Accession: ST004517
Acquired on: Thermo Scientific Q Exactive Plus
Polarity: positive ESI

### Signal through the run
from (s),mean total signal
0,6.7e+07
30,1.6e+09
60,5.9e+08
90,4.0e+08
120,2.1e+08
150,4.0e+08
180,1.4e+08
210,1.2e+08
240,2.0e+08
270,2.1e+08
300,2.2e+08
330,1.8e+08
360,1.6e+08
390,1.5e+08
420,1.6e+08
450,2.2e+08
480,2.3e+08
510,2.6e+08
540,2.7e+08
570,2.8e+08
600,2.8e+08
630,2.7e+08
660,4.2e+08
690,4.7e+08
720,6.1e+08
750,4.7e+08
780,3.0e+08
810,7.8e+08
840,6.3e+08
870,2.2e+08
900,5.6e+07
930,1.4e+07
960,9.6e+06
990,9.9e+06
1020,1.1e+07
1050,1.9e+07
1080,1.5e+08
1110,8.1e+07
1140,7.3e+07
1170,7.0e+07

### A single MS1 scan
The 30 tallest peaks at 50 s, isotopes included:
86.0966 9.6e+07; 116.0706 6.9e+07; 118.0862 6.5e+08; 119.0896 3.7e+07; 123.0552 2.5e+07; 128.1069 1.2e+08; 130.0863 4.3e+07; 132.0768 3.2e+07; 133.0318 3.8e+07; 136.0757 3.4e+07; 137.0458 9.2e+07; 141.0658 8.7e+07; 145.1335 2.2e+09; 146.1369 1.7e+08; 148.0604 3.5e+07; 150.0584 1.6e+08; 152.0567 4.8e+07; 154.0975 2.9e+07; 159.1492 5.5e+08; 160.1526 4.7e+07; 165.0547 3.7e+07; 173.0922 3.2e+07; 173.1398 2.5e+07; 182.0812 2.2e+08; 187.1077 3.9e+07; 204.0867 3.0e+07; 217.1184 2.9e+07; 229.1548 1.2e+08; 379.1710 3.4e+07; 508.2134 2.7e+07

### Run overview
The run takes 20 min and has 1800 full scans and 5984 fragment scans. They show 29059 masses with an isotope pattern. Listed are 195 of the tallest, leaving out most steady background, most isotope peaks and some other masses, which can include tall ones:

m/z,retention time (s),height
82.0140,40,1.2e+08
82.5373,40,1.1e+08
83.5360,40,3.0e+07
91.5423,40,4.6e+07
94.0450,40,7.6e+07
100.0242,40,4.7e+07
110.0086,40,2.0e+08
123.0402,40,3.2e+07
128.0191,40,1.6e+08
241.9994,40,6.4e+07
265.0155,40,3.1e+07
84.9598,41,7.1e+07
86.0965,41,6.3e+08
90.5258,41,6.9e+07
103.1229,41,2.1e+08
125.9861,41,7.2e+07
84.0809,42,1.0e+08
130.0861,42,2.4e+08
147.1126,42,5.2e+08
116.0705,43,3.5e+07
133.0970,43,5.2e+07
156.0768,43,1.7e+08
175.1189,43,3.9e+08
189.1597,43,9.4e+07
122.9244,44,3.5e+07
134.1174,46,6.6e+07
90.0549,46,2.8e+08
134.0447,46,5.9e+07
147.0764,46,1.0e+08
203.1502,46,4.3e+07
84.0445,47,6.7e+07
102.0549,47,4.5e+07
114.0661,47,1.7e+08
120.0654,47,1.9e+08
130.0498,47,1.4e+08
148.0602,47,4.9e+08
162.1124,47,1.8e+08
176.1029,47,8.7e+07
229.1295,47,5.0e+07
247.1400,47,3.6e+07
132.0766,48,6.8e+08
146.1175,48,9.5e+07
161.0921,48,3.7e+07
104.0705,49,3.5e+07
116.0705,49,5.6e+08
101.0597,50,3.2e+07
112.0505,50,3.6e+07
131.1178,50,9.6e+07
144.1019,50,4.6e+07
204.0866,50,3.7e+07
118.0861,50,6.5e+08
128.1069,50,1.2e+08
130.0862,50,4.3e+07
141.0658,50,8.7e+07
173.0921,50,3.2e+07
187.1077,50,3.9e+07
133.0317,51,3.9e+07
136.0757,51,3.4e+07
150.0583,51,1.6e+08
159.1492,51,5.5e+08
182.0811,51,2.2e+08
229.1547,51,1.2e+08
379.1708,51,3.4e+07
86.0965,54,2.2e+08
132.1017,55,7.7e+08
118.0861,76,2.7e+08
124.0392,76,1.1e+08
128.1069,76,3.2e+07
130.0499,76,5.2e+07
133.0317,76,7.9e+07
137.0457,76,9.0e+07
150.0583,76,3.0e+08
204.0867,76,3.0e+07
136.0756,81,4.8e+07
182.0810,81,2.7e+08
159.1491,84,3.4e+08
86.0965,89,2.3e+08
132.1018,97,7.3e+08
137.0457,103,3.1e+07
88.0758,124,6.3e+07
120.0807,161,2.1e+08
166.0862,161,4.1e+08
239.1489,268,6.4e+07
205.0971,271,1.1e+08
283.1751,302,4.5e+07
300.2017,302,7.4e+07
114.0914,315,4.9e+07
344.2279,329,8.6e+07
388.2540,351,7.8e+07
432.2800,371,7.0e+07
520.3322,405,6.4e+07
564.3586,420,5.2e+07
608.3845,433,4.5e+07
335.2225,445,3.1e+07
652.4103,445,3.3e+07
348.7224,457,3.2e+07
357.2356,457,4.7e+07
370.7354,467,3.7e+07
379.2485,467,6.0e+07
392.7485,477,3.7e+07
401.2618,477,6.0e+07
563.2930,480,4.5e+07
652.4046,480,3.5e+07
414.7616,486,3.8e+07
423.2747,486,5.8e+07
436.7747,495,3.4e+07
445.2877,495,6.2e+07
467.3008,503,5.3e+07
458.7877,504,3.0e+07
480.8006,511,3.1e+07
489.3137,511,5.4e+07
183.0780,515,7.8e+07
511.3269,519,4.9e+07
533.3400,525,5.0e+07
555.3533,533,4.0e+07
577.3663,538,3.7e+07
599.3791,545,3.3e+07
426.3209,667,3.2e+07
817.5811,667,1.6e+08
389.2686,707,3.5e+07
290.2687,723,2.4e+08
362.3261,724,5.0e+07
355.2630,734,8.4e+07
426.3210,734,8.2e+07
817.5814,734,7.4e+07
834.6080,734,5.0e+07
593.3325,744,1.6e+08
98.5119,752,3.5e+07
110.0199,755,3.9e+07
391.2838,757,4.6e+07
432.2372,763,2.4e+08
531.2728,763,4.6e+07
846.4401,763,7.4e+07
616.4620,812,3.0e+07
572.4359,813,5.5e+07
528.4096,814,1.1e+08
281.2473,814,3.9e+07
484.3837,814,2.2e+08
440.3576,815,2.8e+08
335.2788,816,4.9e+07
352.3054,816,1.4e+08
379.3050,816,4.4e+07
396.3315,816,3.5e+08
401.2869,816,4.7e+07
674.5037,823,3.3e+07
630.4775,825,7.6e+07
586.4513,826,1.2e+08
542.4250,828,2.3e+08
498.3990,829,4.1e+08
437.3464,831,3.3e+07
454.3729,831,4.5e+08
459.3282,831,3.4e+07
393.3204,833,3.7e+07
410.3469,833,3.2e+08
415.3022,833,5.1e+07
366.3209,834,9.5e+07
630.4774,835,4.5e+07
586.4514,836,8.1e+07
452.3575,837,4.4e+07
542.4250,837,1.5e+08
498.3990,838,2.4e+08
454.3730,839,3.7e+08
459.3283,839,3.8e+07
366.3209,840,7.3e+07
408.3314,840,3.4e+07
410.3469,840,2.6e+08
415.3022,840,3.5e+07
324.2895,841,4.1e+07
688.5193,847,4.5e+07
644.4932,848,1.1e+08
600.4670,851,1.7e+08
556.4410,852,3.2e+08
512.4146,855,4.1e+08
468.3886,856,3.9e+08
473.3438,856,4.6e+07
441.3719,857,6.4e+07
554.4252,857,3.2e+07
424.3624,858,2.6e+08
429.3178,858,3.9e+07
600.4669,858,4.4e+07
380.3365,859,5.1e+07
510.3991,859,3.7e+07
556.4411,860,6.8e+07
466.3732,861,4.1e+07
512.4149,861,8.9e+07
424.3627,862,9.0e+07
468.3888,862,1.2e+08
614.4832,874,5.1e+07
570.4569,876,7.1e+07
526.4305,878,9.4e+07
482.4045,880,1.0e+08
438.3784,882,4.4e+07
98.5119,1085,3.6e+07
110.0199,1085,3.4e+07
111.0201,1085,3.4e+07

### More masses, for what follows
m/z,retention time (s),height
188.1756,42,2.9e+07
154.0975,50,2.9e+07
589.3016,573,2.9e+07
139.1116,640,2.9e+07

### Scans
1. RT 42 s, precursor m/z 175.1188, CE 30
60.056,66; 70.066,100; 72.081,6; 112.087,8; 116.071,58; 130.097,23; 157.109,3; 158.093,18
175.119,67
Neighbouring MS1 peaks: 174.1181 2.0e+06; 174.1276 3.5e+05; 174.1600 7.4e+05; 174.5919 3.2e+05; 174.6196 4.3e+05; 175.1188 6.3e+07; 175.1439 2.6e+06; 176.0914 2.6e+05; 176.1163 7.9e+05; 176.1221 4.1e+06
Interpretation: Arginine, C6H14N4O2, [M+H]+, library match (level 2). SMILES N=C(N)NCCCC(N)C(=O)O.
Assigned peaks: 70.066 C4H8N+; 72.081 C4H10N+; 112.087 C5H10N3+; 116.071 C5H10NO2+ from *CCCC(N)C(=O)O; 130.097 C5H12N3O+; 157.109 C6H13N4O+; 158.093 C6H12N3O2+; 175.119 C6H15N4O2+ precursor

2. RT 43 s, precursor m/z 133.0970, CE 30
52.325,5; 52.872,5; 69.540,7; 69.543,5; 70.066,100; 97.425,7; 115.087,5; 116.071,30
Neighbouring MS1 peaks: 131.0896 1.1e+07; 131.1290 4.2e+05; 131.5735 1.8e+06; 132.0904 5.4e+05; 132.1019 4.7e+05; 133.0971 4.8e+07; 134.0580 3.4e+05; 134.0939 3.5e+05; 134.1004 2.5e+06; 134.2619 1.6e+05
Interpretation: Likely Ornithine, NCCCC(N)C(=O)O (C5H12N2O2, [M+H]+). (p = 0.83). Class: Carboxylic acids and derivatives.
Assigned peaks: 70.066 C4H8N+; 115.087 C5H11N2O+; 116.071 C5H10NO2+
Ranked candidates for C5H12N2O2 [M+H]+: Ornithine, NCCCC(N)C(=O)O, p=0.83; something else, p=0.17

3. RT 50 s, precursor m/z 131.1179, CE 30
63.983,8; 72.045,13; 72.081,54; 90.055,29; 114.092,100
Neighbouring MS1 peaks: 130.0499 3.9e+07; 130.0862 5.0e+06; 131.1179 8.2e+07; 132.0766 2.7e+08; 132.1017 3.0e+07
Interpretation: Best structure, with high confidence: N-acetylputrescine, CC(=O)NCCCCN (C6H14N2O, [M+H]+). (p = 0.98). Class: Carboximidic acids and derivatives.
Assigned peaks: 72.045 C3H6NO+; 72.081 C4H10N+ from *CCCCN; 114.092 C6H12NO+
Ranked candidates for C6H14N2O [M+H]+: N-acetylputrescine, CC(=O)NCCCCN, p=0.98; something else, p=0.02

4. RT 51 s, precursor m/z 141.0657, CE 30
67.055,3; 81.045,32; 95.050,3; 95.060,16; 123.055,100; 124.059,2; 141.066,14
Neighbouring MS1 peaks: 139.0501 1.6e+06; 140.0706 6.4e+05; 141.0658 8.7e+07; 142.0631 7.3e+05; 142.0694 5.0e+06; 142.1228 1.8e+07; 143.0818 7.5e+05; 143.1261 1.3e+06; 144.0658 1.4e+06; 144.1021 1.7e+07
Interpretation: [M+H]+ of C6H8N2O2; best candidate, uncertain: imidazole propionate, O=C(O)CCc1c[nH]cn1. (p = 0.53).
Assigned peaks: 81.045 C4H5N2+; 95.060 C5H7N2+; 123.055 C6H7N2O+; 141.066 C6H9N2O2+ precursor
Ranked candidates for C6H8N2O2 [M+H]+: imidazole propionate, O=C(O)CCc1c[nH]cn1, p=0.53; 2-(1,2-dihydropyrazin-2-yl)acetic acid, O=C(O)CC1C=NC=CN1, p=0.05; something else, p=0.42

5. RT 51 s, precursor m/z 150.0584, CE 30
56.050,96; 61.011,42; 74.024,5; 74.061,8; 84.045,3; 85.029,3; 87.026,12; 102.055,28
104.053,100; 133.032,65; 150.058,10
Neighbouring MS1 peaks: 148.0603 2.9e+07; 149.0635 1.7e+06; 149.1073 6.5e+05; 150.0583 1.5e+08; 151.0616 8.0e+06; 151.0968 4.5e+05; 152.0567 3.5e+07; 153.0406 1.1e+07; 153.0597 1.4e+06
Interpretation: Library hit: Methionine; C5H11NO2S; [M+H]+; CSCCC(N)C(=O)O.
Assigned peaks: 56.050 C3H6N+; 61.011 C2H5S+; 74.024 C2H4NO2+; 74.061 C3H8NO+; 84.045 C4H6NO+; 85.029 C4H5O2+; 87.026 C4H7S+; 102.055 C4H8NO2+; 104.053 C4H10NS+; 133.032 C5H9O2S+; 150.058 C5H12NO2S+ precursor

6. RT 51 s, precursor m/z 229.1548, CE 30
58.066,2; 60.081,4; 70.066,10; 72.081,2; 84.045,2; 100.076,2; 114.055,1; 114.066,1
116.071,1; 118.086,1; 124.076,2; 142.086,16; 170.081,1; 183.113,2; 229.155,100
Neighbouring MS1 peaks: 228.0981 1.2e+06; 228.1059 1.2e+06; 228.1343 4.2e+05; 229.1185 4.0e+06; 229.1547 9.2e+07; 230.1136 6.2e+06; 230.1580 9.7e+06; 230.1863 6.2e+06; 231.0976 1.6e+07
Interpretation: [M]+ of C11H21N2O3; best candidate, uncertain: Tmap, CC(C(=O)N1CCCC1C(=O)[O-])[N+](C)(C)C. (p = 0.69).
Assigned peaks: 58.066 C3H8N+; 60.081 C3H10N+; 70.066 C4H8N+; 72.081 C4H10N+; 84.045 C4H6NO+; 100.076 C5H10NO+; 114.055 C5H8NO2+; 116.071 C5H10NO2+; 118.086 C5H12NO2+; 124.076 C7H10NO+; 142.086 C7H12NO2+; 170.081 C8H12NO3+; 183.113 C9H15N2O2+; 229.155 C11H21N2O3+ precursor
Ranked candidates for C11H20N2O3 [M]+: Tmap, CC(C(=O)N1CCCC1C(=O)[O-])[N+](C)(C)C, p=0.69; something else, p=0.31

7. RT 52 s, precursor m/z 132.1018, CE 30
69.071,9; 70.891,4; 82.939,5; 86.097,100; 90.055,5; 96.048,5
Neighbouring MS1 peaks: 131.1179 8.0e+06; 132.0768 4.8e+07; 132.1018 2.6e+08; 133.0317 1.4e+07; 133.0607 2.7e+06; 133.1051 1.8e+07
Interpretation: Tentatively Leucine, CC(C)CC(N)C(=O)O or a related isomer (C6H13NO2, [M+H]+). (p = 0.54). Class: Carboxylic acids and derivatives.
Assigned peaks: 69.071 C5H9+; 86.097 C5H12N+; 90.055 C3H8NO2+

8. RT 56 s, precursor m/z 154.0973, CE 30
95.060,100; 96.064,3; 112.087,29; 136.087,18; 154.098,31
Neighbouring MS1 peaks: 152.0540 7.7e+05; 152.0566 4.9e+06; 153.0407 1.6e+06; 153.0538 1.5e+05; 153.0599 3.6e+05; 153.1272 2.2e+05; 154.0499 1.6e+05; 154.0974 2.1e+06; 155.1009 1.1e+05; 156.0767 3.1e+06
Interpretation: Likely N-Acetylhistamine, CC(=O)NCCc1c[nH]cn1 (C7H11N3O, [M+H]+). (p = 0.88).
Assigned peaks: 95.060 C5H7N2+ from *CCc1c[nH]cn1; 112.087 C5H10N3+; 136.087 C7H10N3+; 154.098 C7H12N3O+ precursor
Ranked candidates for C7H11N3O [M+H]+: N-Acetylhistamine, CC(=O)NCCc1c[nH]cn1, p=0.88; something else, p=0.12

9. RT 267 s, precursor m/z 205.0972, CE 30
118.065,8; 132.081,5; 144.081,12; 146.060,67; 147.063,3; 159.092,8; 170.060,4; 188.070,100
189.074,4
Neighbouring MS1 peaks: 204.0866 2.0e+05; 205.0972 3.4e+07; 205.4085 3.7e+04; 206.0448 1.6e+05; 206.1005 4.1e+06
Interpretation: Putatively Tryptophan (C11H12N2O2, [M+H]+): NC(Cc1c[nH]c2ccccc12)C(=O)O Alternative with the same formula: O=C(O)CNCc1c[nH]c2ccccc12.
Assigned peaks: 118.065 C8H8N+; 132.081 C9H10N+; 144.081 C10H10N+; 146.060 C9H8NO+; 159.092 C10H11N2+; 170.060 C11H8NO+; 188.070 C11H10NO2+

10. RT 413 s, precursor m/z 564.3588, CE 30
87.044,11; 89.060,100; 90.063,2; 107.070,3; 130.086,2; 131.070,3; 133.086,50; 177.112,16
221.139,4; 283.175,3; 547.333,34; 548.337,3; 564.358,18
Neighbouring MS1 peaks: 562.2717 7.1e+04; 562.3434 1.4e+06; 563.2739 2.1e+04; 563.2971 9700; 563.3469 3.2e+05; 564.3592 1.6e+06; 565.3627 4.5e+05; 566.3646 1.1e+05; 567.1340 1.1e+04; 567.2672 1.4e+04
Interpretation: Level 2: dodecaethylene glycol | C24H50O13 | [M+NH4]+ | OCCOCCOCCOCCOCCOCCOCCOCCOCCOCCOCCOCCO.
Assigned peaks: 87.044 C4H7O2+; 89.060 C4H9O2+ from *CCOCCO; 131.070 C6H11O3+; 177.112 C8H17O4+ from *CCOCCOCCOCCO; 221.139 C10H21O5+ from *CCOCCOCCOCCOCCO; 547.333 C24H51O13+; 564.358 C24H54NO13+ precursor

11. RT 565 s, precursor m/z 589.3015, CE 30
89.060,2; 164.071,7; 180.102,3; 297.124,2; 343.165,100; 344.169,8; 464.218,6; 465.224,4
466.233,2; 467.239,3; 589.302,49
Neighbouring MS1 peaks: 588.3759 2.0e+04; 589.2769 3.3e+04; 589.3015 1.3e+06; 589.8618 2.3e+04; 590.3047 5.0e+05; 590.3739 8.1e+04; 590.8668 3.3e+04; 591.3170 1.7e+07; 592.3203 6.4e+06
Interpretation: [M+H]+ of C33H40N4O6; best candidate, uncertain: C=CC1=C(C)C(CC2=NC(=Cc3[nH]c(CC4NC(=O)C(C)=C4CC)c(C)c3CCC(=O)O)C(CCC(=O)O)=C2C)NC1=O. (p = 0.63).
Assigned peaks: 164.071 C9H10NO2+; 343.165 C19H23N2O4+; 464.218 C26H30N3O5+; 589.302 C33H41N4O6+ precursor
Ranked candidates for C33H40N4O6 [M+H]+: C=CC1=C(C)C(CC2=NC(=Cc3[nH]c(CC4NC(=O)C(C)=C4CC)c(C)c3CCC(=O)O)C(CCC(=O)O)=C2C)NC1=O, p=0.63; something else, p=0.37

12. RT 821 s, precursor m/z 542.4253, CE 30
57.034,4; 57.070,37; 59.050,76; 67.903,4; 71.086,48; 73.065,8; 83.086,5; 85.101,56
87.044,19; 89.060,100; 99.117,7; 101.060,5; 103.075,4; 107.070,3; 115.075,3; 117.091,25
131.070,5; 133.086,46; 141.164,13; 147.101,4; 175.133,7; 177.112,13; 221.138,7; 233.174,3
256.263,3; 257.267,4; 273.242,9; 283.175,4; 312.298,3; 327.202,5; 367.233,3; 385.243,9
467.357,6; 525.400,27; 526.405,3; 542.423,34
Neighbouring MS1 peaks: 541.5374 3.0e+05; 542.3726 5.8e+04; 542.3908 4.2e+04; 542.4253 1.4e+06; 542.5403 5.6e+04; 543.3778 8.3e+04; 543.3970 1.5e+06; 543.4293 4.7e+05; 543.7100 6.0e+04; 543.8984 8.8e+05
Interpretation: Tentatively CCCCCCCCCCOCC(C)OCCOCCOCCOCCOCCOCCOCCO or a related isomer (C27H56O9, [M+NH4]+). (p = 0.52).
Assigned peaks: 57.034 C3H5O+; 57.070 C4H9+; 59.050 C3H7O+; 71.086 C5H11+; 73.065 C4H9O+; 83.086 C6H11+; 85.101 C6H13+; 87.044 C4H7O2+; 89.060 C4H9O2+; 99.117 C7H15+; 101.060 C5H9O2+; 103.075 C5H11O2+; 117.091 C6H13O2+; 131.070 C6H11O3+; 141.164 C10H21+; 175.133 C9H19O3+; 177.112 C8H17O4+; 221.138 C10H21O5+; 273.242 C16H33O3+; 327.202 C14H31O8+; 385.243 C17H37O9+; 467.357 C24H51O8+; 525.400 C27H57O9+; 542.423 C27H60NO9+ precursor
Ranked candidates for C27H56O9 [M+NH4]+: CCCCCCCCCCOCC(C)OCCOCCOCCOCCOCCOCCOCCO, p=0.39; CCCCCCCCCCOCCCOCCOCCOCCOCCOCCOCCOCCO (in silico), p=0.04; CCCCCCCCCCCOCCOCCOCCOCCOCCOCCOCCOCCO, p=0.03; something else, p=0.54

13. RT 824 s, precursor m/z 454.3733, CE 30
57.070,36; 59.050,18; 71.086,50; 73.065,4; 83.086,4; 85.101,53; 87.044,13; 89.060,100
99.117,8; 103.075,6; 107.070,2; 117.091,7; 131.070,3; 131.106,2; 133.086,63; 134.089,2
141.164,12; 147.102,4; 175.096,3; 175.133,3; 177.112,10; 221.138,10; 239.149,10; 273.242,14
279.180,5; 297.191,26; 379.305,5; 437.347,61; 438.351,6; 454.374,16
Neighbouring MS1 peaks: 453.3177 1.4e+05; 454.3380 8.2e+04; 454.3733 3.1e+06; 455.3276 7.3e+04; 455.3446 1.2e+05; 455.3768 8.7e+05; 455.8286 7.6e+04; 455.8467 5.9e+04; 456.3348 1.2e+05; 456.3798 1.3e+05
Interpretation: Tentatively CCCCCCCCCCCOCCOCCOCCOCCOCCOCCO or a related isomer (C23H48O7, [M+NH4]+). (p = 0.63). Class: Organooxygen compounds.
Assigned peaks: 57.070 C4H9+; 59.050 C3H7O+; 71.086 C5H11+; 83.086 C6H11+; 85.101 C6H13+; 87.044 C4H7O2+; 89.060 C4H9O2+; 99.117 C7H15+; 103.075 C5H11O2+; 117.091 C6H13O2+; 141.164 C10H21+; 177.112 C8H17O4+; 221.138 C10H21O5+; 239.149 C10H23O6+; 297.191 C13H29O7+; 379.305 C20H43O6+; 437.347 C23H49O7+; 454.374 C23H52NO7+ precursor

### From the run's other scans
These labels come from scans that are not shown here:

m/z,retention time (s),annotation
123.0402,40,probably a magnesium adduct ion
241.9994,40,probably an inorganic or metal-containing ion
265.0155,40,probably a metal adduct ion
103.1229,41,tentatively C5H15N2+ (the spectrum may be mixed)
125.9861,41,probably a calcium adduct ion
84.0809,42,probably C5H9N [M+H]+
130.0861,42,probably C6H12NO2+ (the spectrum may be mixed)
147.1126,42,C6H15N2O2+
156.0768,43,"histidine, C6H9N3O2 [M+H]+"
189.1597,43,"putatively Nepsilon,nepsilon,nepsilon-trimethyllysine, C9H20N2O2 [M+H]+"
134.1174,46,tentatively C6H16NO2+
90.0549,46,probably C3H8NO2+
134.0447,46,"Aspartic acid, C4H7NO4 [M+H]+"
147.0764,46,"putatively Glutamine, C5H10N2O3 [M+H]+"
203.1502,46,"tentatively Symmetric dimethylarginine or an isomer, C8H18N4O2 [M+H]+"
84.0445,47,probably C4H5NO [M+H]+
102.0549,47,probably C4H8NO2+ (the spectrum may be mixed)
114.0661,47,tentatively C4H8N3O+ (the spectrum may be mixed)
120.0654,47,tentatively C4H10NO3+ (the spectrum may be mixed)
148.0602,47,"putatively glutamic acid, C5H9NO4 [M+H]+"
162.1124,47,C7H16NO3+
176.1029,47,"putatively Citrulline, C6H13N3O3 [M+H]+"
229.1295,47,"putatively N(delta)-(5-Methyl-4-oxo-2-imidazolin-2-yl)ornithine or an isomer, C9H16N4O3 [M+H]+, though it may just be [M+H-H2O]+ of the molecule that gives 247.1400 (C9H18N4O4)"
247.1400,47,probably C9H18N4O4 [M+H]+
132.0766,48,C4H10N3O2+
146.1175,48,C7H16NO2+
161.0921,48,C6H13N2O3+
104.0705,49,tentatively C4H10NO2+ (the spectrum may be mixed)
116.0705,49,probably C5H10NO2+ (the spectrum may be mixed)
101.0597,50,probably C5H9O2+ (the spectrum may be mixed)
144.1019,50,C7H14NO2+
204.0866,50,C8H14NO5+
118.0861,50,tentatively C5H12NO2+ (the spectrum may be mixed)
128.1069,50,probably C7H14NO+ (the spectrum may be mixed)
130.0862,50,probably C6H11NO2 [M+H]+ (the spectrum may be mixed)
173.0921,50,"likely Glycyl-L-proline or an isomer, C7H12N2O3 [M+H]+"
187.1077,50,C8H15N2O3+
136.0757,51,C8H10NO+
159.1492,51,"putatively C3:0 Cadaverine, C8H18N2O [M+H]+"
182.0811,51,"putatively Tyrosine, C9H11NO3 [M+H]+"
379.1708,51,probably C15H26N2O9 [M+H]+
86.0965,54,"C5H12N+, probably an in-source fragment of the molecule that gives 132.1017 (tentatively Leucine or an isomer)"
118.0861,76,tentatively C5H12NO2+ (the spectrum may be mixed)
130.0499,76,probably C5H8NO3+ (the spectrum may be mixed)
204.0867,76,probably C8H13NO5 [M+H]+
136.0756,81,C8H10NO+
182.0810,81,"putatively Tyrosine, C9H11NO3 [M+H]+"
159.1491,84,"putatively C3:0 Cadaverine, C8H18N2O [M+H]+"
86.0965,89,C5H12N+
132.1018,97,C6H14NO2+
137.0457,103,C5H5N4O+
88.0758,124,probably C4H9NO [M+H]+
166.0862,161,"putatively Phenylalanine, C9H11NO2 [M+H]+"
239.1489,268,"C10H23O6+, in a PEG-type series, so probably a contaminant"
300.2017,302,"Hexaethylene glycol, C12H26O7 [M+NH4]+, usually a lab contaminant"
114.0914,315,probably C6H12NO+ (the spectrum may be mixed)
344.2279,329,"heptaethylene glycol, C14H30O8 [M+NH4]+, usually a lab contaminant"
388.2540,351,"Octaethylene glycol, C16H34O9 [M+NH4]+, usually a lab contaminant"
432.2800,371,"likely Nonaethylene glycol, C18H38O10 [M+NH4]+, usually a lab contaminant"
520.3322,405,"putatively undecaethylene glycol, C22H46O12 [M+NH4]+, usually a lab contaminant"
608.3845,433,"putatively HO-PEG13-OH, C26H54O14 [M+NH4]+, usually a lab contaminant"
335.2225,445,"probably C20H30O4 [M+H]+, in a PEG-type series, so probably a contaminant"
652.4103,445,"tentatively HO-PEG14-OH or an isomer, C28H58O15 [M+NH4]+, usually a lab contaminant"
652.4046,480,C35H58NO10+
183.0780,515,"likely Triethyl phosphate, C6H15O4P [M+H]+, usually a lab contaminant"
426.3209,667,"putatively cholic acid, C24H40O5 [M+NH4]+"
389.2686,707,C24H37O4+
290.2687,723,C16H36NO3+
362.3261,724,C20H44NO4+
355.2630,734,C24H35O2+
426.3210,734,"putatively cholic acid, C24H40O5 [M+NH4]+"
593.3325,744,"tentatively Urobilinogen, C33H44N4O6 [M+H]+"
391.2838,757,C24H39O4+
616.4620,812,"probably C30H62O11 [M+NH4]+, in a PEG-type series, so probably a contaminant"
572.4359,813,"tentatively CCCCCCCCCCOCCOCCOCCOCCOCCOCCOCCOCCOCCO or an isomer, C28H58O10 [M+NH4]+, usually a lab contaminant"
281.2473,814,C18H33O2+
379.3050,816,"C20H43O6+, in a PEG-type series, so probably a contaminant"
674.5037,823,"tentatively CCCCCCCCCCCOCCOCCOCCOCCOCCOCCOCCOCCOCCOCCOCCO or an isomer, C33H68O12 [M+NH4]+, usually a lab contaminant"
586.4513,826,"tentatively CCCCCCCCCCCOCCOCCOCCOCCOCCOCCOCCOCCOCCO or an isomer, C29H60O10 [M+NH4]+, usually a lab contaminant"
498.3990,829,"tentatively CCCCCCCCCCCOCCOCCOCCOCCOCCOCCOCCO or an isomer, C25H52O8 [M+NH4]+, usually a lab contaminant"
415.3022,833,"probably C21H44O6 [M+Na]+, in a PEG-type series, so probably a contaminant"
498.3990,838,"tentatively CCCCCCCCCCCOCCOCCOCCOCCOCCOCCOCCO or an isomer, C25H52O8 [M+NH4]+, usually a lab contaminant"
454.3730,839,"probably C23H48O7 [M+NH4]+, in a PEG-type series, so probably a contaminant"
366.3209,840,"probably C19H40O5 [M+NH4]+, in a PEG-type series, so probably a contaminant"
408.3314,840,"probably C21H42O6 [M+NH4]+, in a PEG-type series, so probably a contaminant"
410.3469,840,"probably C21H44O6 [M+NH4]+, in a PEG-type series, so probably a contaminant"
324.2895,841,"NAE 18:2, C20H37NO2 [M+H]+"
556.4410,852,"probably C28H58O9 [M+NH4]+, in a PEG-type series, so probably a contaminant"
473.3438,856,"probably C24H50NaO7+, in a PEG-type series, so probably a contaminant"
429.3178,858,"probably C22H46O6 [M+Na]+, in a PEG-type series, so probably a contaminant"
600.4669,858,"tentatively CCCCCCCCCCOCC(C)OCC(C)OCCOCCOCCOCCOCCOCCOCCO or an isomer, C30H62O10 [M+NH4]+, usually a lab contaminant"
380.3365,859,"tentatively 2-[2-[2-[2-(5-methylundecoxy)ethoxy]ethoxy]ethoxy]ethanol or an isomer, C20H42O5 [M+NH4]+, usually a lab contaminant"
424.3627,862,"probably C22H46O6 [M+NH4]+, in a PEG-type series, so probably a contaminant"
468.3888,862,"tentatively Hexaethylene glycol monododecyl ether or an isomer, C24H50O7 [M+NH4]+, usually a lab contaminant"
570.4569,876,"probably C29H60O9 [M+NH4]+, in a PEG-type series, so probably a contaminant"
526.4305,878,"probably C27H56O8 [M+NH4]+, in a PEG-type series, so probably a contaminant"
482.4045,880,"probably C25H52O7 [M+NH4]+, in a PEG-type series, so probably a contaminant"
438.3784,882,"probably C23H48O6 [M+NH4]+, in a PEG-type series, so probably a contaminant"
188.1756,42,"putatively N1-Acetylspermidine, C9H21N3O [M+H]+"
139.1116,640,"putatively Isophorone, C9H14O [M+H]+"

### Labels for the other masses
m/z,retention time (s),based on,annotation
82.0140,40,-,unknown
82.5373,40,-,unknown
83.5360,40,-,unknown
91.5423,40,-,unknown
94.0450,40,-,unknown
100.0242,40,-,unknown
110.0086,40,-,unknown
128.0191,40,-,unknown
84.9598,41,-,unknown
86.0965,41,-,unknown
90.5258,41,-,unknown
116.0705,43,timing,probably an in-source fragment of the molecule that gives 175.1189 (putatively Arginine)
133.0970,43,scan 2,"likely Ornithine, C5H12N2O2 [M+H]+"
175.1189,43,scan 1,"putatively Arginine, C6H14N4O2 [M+H]+"
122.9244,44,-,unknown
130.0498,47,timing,probably [M+H-NH3]+ of the molecule that gives 147.0764 (putatively Glutamine)
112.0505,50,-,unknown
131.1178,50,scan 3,"N-acetylputrescine, C6H14N2O [M+H]+"
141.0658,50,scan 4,"tentatively imidazole propionate, C6H8N2O2 [M+H]+"
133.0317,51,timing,probably [M+H-NH3]+ of the molecule that gives 150.0583 (putatively Methionine)
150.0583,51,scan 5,"putatively Methionine, C5H11NO2S [M+H]+"
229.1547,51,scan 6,"tentatively Tmap, C11H21N2O3 [M]+"
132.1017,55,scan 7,"tentatively Leucine or an isomer, C6H13NO2 [M+H]+"
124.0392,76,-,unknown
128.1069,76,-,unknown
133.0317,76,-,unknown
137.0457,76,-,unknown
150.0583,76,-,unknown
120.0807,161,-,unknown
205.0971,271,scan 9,"putatively Tryptophan or an isomer, C11H12N2O2 [M+H]+"
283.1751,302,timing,"probably [M+H]+ of the molecule that gives 300.2017 (Hexaethylene glycol), usually a lab contaminant"
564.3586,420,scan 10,"putatively dodecaethylene glycol, C24H50O13 [M+NH4]+, usually a lab contaminant"
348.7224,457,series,"probably an ethoxylated polymer, one of a series with steps of C2H4O"
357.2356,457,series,"probably an ethoxylated polymer, one of a series with steps of C2H4O"
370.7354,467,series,"probably an ethoxylated polymer, one of a series with steps of C2H4O"
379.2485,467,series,"probably an ethoxylated polymer, one of a series with steps of C2H4O"
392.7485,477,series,"probably an ethoxylated polymer, one of a series with steps of C2H4O"
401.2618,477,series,"probably an ethoxylated polymer, one of a series with steps of C2H4O"
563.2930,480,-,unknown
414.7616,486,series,"probably an ethoxylated polymer, one of a series with steps of C2H4O"
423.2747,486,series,"probably an ethoxylated polymer, one of a series with steps of C2H4O"
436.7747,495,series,"probably an ethoxylated polymer, one of a series with steps of C2H4O"
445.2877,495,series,"probably an ethoxylated polymer, one of a series with steps of C2H4O"
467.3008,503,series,"probably an ethoxylated polymer, one of a series with steps of C2H4O"
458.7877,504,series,"probably an ethoxylated polymer, one of a series with steps of C2H4O"
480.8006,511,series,"probably an ethoxylated polymer, one of a series with steps of C2H4O"
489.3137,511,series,"probably an ethoxylated polymer, one of a series with steps of C2H4O"
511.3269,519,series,"probably an ethoxylated polymer, one of a series with steps of C2H4O"
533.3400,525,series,"probably an ethoxylated polymer, one of a series with steps of C2H4O"
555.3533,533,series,"probably an ethoxylated polymer, one of a series with steps of C2H4O"
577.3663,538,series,"probably an ethoxylated polymer, one of a series with steps of C2H4O"
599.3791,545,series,"probably an ethoxylated polymer, one of a series with steps of C2H4O"
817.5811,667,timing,probably [2M+H]+ of the molecule that gives 426.3209 (putatively cholic acid)
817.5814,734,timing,probably [2M+H]+ of the molecule that gives 426.3210 (putatively cholic acid)
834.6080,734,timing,probably [2M+NH4]+ of the molecule that gives 426.3210 (putatively cholic acid)
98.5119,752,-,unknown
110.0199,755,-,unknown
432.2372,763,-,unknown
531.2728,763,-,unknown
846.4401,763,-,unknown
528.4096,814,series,"probably an ethoxylated polymer, one of a series with steps of C2H4O"
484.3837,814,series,"probably an ethoxylated polymer, one of a series with steps of C2H4O"
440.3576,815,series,"probably an ethoxylated polymer, one of a series with steps of C2H4O"
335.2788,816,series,"probably an ethoxylated polymer, one of a series with steps of C2H4O"
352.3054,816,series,"probably an ethoxylated polymer, one of a series with steps of C2H4O"
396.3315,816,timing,"probably [M+NH4]+ of the molecule that gives 379.3050 (C20H42O6), in a PEG-type series, so probably a contaminant"
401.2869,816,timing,"probably [M+Na]+ of the molecule that gives 379.3050 (C20H42O6), in a PEG-type series, so probably a contaminant"
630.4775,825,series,"probably an ethoxylated polymer, one of a series with steps of C2H4O"
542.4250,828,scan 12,"tentatively CCCCCCCCCCOCC(C)OCCOCCOCCOCCOCCOCCOCCO or an isomer, C27H56O9 [M+NH4]+, usually a lab contaminant"
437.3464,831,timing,"probably [M+H]+ of the molecule that gives 454.3729 (tentatively CCCCCCCCCCCOCCOCCOCCOCCOCCOCCO or an isomer), usually a lab contaminant"
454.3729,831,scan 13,"tentatively CCCCCCCCCCCOCCOCCOCCOCCOCCOCCO or an isomer, C23H48O7 [M+NH4]+, usually a lab contaminant"
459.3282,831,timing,"probably [M+Na]+ of the molecule that gives 454.3729 (tentatively CCCCCCCCCCCOCCOCCOCCOCCOCCOCCO or an isomer), usually a lab contaminant"
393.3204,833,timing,"probably [M+H]+ of the molecule that gives 415.3022 (C21H44O6), in a PEG-type series, so probably a contaminant"
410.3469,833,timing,"probably [M+NH4]+ of the molecule that gives 415.3022 (C21H44O6), in a PEG-type series, so probably a contaminant"
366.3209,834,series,"probably an ethoxylated polymer, one of a series with steps of C2H4O"
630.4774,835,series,"probably an ethoxylated polymer, one of a series with steps of C2H4O"
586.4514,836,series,"probably an ethoxylated polymer, one of a series with steps of C2H4O"
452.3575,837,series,"probably an ethoxylated polymer, one of a series with steps of C2H4O"
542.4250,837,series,"probably an ethoxylated polymer, one of a series with steps of C2H4O"
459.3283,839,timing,"probably [M+Na]+ of the molecule that gives 454.3730 (C23H48O7), in a PEG-type series, so probably a contaminant"
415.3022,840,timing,"probably [M+Na]+ of the molecule that gives 410.3469 (C21H44O6), in a PEG-type series, so probably a contaminant"
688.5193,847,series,"probably an ethoxylated polymer, one of a series with steps of C2H4O"
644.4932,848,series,"probably an ethoxylated polymer, one of a series with steps of C2H4O"
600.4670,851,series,"probably an ethoxylated polymer, one of a series with steps of C2H4O"
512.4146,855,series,"probably an ethoxylated polymer, one of a series with steps of C2H4O"
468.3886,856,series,"probably an ethoxylated polymer, one of a series with steps of C2H4O"
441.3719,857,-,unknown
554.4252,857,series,"probably an ethoxylated polymer, one of a series with steps of C2H4O"
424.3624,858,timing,"probably [M+NH4]+ of the molecule that gives 429.3178 (C22H46O6), in a PEG-type series, so probably a contaminant"
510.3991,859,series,"probably an ethoxylated polymer, one of a series with steps of C2H4O"
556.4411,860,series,"probably an ethoxylated polymer, one of a series with steps of C2H4O"
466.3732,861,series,"probably an ethoxylated polymer, one of a series with steps of C2H4O"
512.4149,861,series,"probably an ethoxylated polymer, one of a series with steps of C2H4O"
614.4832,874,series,"probably an ethoxylated polymer, one of a series with steps of C2H4O"
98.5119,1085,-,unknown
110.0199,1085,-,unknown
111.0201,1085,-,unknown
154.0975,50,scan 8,"likely N-Acetylhistamine, C7H11N3O [M+H]+"
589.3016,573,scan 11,"tentatively C=CC1=C(C)C(CC2=NC(=Cc3[nH]c(CC4NC(=O)C(C)=C4CC)c(C)c3CCC(=O)O)C(CCC(=O)O)=C2C)NC1=O, C33H40N4O6 [M+H]+"

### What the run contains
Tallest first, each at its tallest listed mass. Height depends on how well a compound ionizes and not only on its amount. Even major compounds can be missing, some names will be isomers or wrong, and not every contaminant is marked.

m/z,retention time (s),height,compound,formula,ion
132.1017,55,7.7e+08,tentatively Leucine or an isomer,C6H13NO2,[M+H]+
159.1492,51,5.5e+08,putatively C3:0 Cadaverine,C8H18N2O,[M+H]+
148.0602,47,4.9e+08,putatively glutamic acid,C5H9NO4,[M+H]+
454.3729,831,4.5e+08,"tentatively CCCCCCCCCCCOCCOCCOCCOCCOCCOCCO or an isomer, usually a lab contaminant",C23H48O7,[M+NH4]+
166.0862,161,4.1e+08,putatively Phenylalanine,C9H11NO2,[M+H]+
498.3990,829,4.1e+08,"tentatively CCCCCCCCCCCOCCOCCOCCOCCOCCOCCOCCO or an isomer, usually a lab contaminant",C25H52O8,[M+NH4]+
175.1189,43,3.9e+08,putatively Arginine,C6H14N4O2,[M+H]+
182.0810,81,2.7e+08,putatively Tyrosine,C9H11NO3,[M+H]+
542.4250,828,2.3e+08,"tentatively CCCCCCCCCCOCC(C)OCCOCCOCCOCCOCCOCCOCCO or an isomer, usually a lab contaminant",C27H56O9,[M+NH4]+
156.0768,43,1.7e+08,histidine,C6H9N3O2,[M+H]+
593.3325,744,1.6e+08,tentatively Urobilinogen,C33H44N4O6,[M+H]+
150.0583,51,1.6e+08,putatively Methionine,C5H11NO2S,[M+H]+
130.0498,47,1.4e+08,putatively Glutamine,C5H10N2O3,probably [M+H-NH3]+
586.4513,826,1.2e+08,"tentatively CCCCCCCCCCCOCCOCCOCCOCCOCCOCCOCCOCCOCCO or an isomer, usually a lab contaminant",C29H60O10,[M+NH4]+
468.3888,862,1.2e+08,"tentatively Hexaethylene glycol monododecyl ether or an isomer, usually a lab contaminant",C24H50O7,[M+NH4]+
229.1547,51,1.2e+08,tentatively Tmap,C11H21N2O3,[M]+
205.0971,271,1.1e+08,putatively Tryptophan or an isomer,C11H12N2O2,[M+H]+
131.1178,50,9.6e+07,N-acetylputrescine,C6H14N2O,[M+H]+
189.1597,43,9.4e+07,"putatively Nepsilon,nepsilon,nepsilon-trimethyllysine",C9H20N2O2,[M+H]+
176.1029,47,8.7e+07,putatively Citrulline,C6H13N3O3,[M+H]+
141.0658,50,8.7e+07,tentatively imidazole propionate,C6H8N2O2,[M+H]+
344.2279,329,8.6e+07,"heptaethylene glycol, usually a lab contaminant",C14H30O8,[M+NH4]+
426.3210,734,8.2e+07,putatively cholic acid,C24H40O5,[M+NH4]+
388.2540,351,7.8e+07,"Octaethylene glycol, usually a lab contaminant",C16H34O9,[M+NH4]+
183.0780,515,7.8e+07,"likely Triethyl phosphate, usually a lab contaminant",C6H15O4P,[M+H]+
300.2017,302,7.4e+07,"Hexaethylene glycol, usually a lab contaminant",C12H26O7,[M+NH4]+
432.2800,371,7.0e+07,"likely Nonaethylene glycol, usually a lab contaminant",C18H38O10,[M+NH4]+
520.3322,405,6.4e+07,"putatively undecaethylene glycol, usually a lab contaminant",C22H46O12,[M+NH4]+
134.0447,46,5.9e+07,Aspartic acid,C4H7NO4,[M+H]+
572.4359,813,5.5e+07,"tentatively CCCCCCCCCCOCCOCCOCCOCCOCCOCCOCCOCCOCCO or an isomer, usually a lab contaminant",C28H58O10,[M+NH4]+
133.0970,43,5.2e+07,likely Ornithine,C5H12N2O2,[M+H]+
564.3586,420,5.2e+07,"putatively dodecaethylene glycol, usually a lab contaminant",C24H50O13,[M+NH4]+
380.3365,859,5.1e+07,"tentatively 2-[2-[2-[2-(5-methylundecoxy)ethoxy]ethoxy]ethoxy]ethanol or an isomer, usually a lab contaminant",C20H42O5,[M+NH4]+
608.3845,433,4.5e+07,"putatively HO-PEG13-OH, usually a lab contaminant",C26H54O14,[M+NH4]+
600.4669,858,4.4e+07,"tentatively CCCCCCCCCCOCC(C)OCC(C)OCCOCCOCCOCCOCCOCCOCCO or an isomer, usually a lab contaminant",C30H62O10,[M+NH4]+
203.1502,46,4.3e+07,tentatively Symmetric dimethylarginine or an isomer,C8H18N4O2,[M+H]+
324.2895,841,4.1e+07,NAE 18:2,C20H37NO2,[M+H]+
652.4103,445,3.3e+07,"tentatively HO-PEG14-OH or an isomer, usually a lab contaminant",C28H58O15,[M+NH4]+
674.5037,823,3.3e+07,"tentatively CCCCCCCCCCCOCCOCCOCCOCCOCCOCCOCCOCCOCCOCCOCCO or an isomer, usually a lab contaminant",C33H68O12,[M+NH4]+
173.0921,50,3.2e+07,likely Glycyl-L-proline or an isomer,C7H12N2O3,[M+H]+
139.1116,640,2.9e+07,putatively Isophorone,C9H14O,[M+H]+
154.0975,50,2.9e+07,likely N-Acetylhistamine,C7H11N3O,[M+H]+
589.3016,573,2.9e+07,tentatively C=CC1=C(C)C(CC2=NC(=Cc3[nH]c(CC4NC(=O)C(C)=C4CC)c(C)c3CCC(=O)O)C(CCC(=O)O)=C2C)NC1=O,C33H40N4O6,[M+H]+
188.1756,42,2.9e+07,putatively N1-Acetylspermidine,C9H21N3O,[M+H]+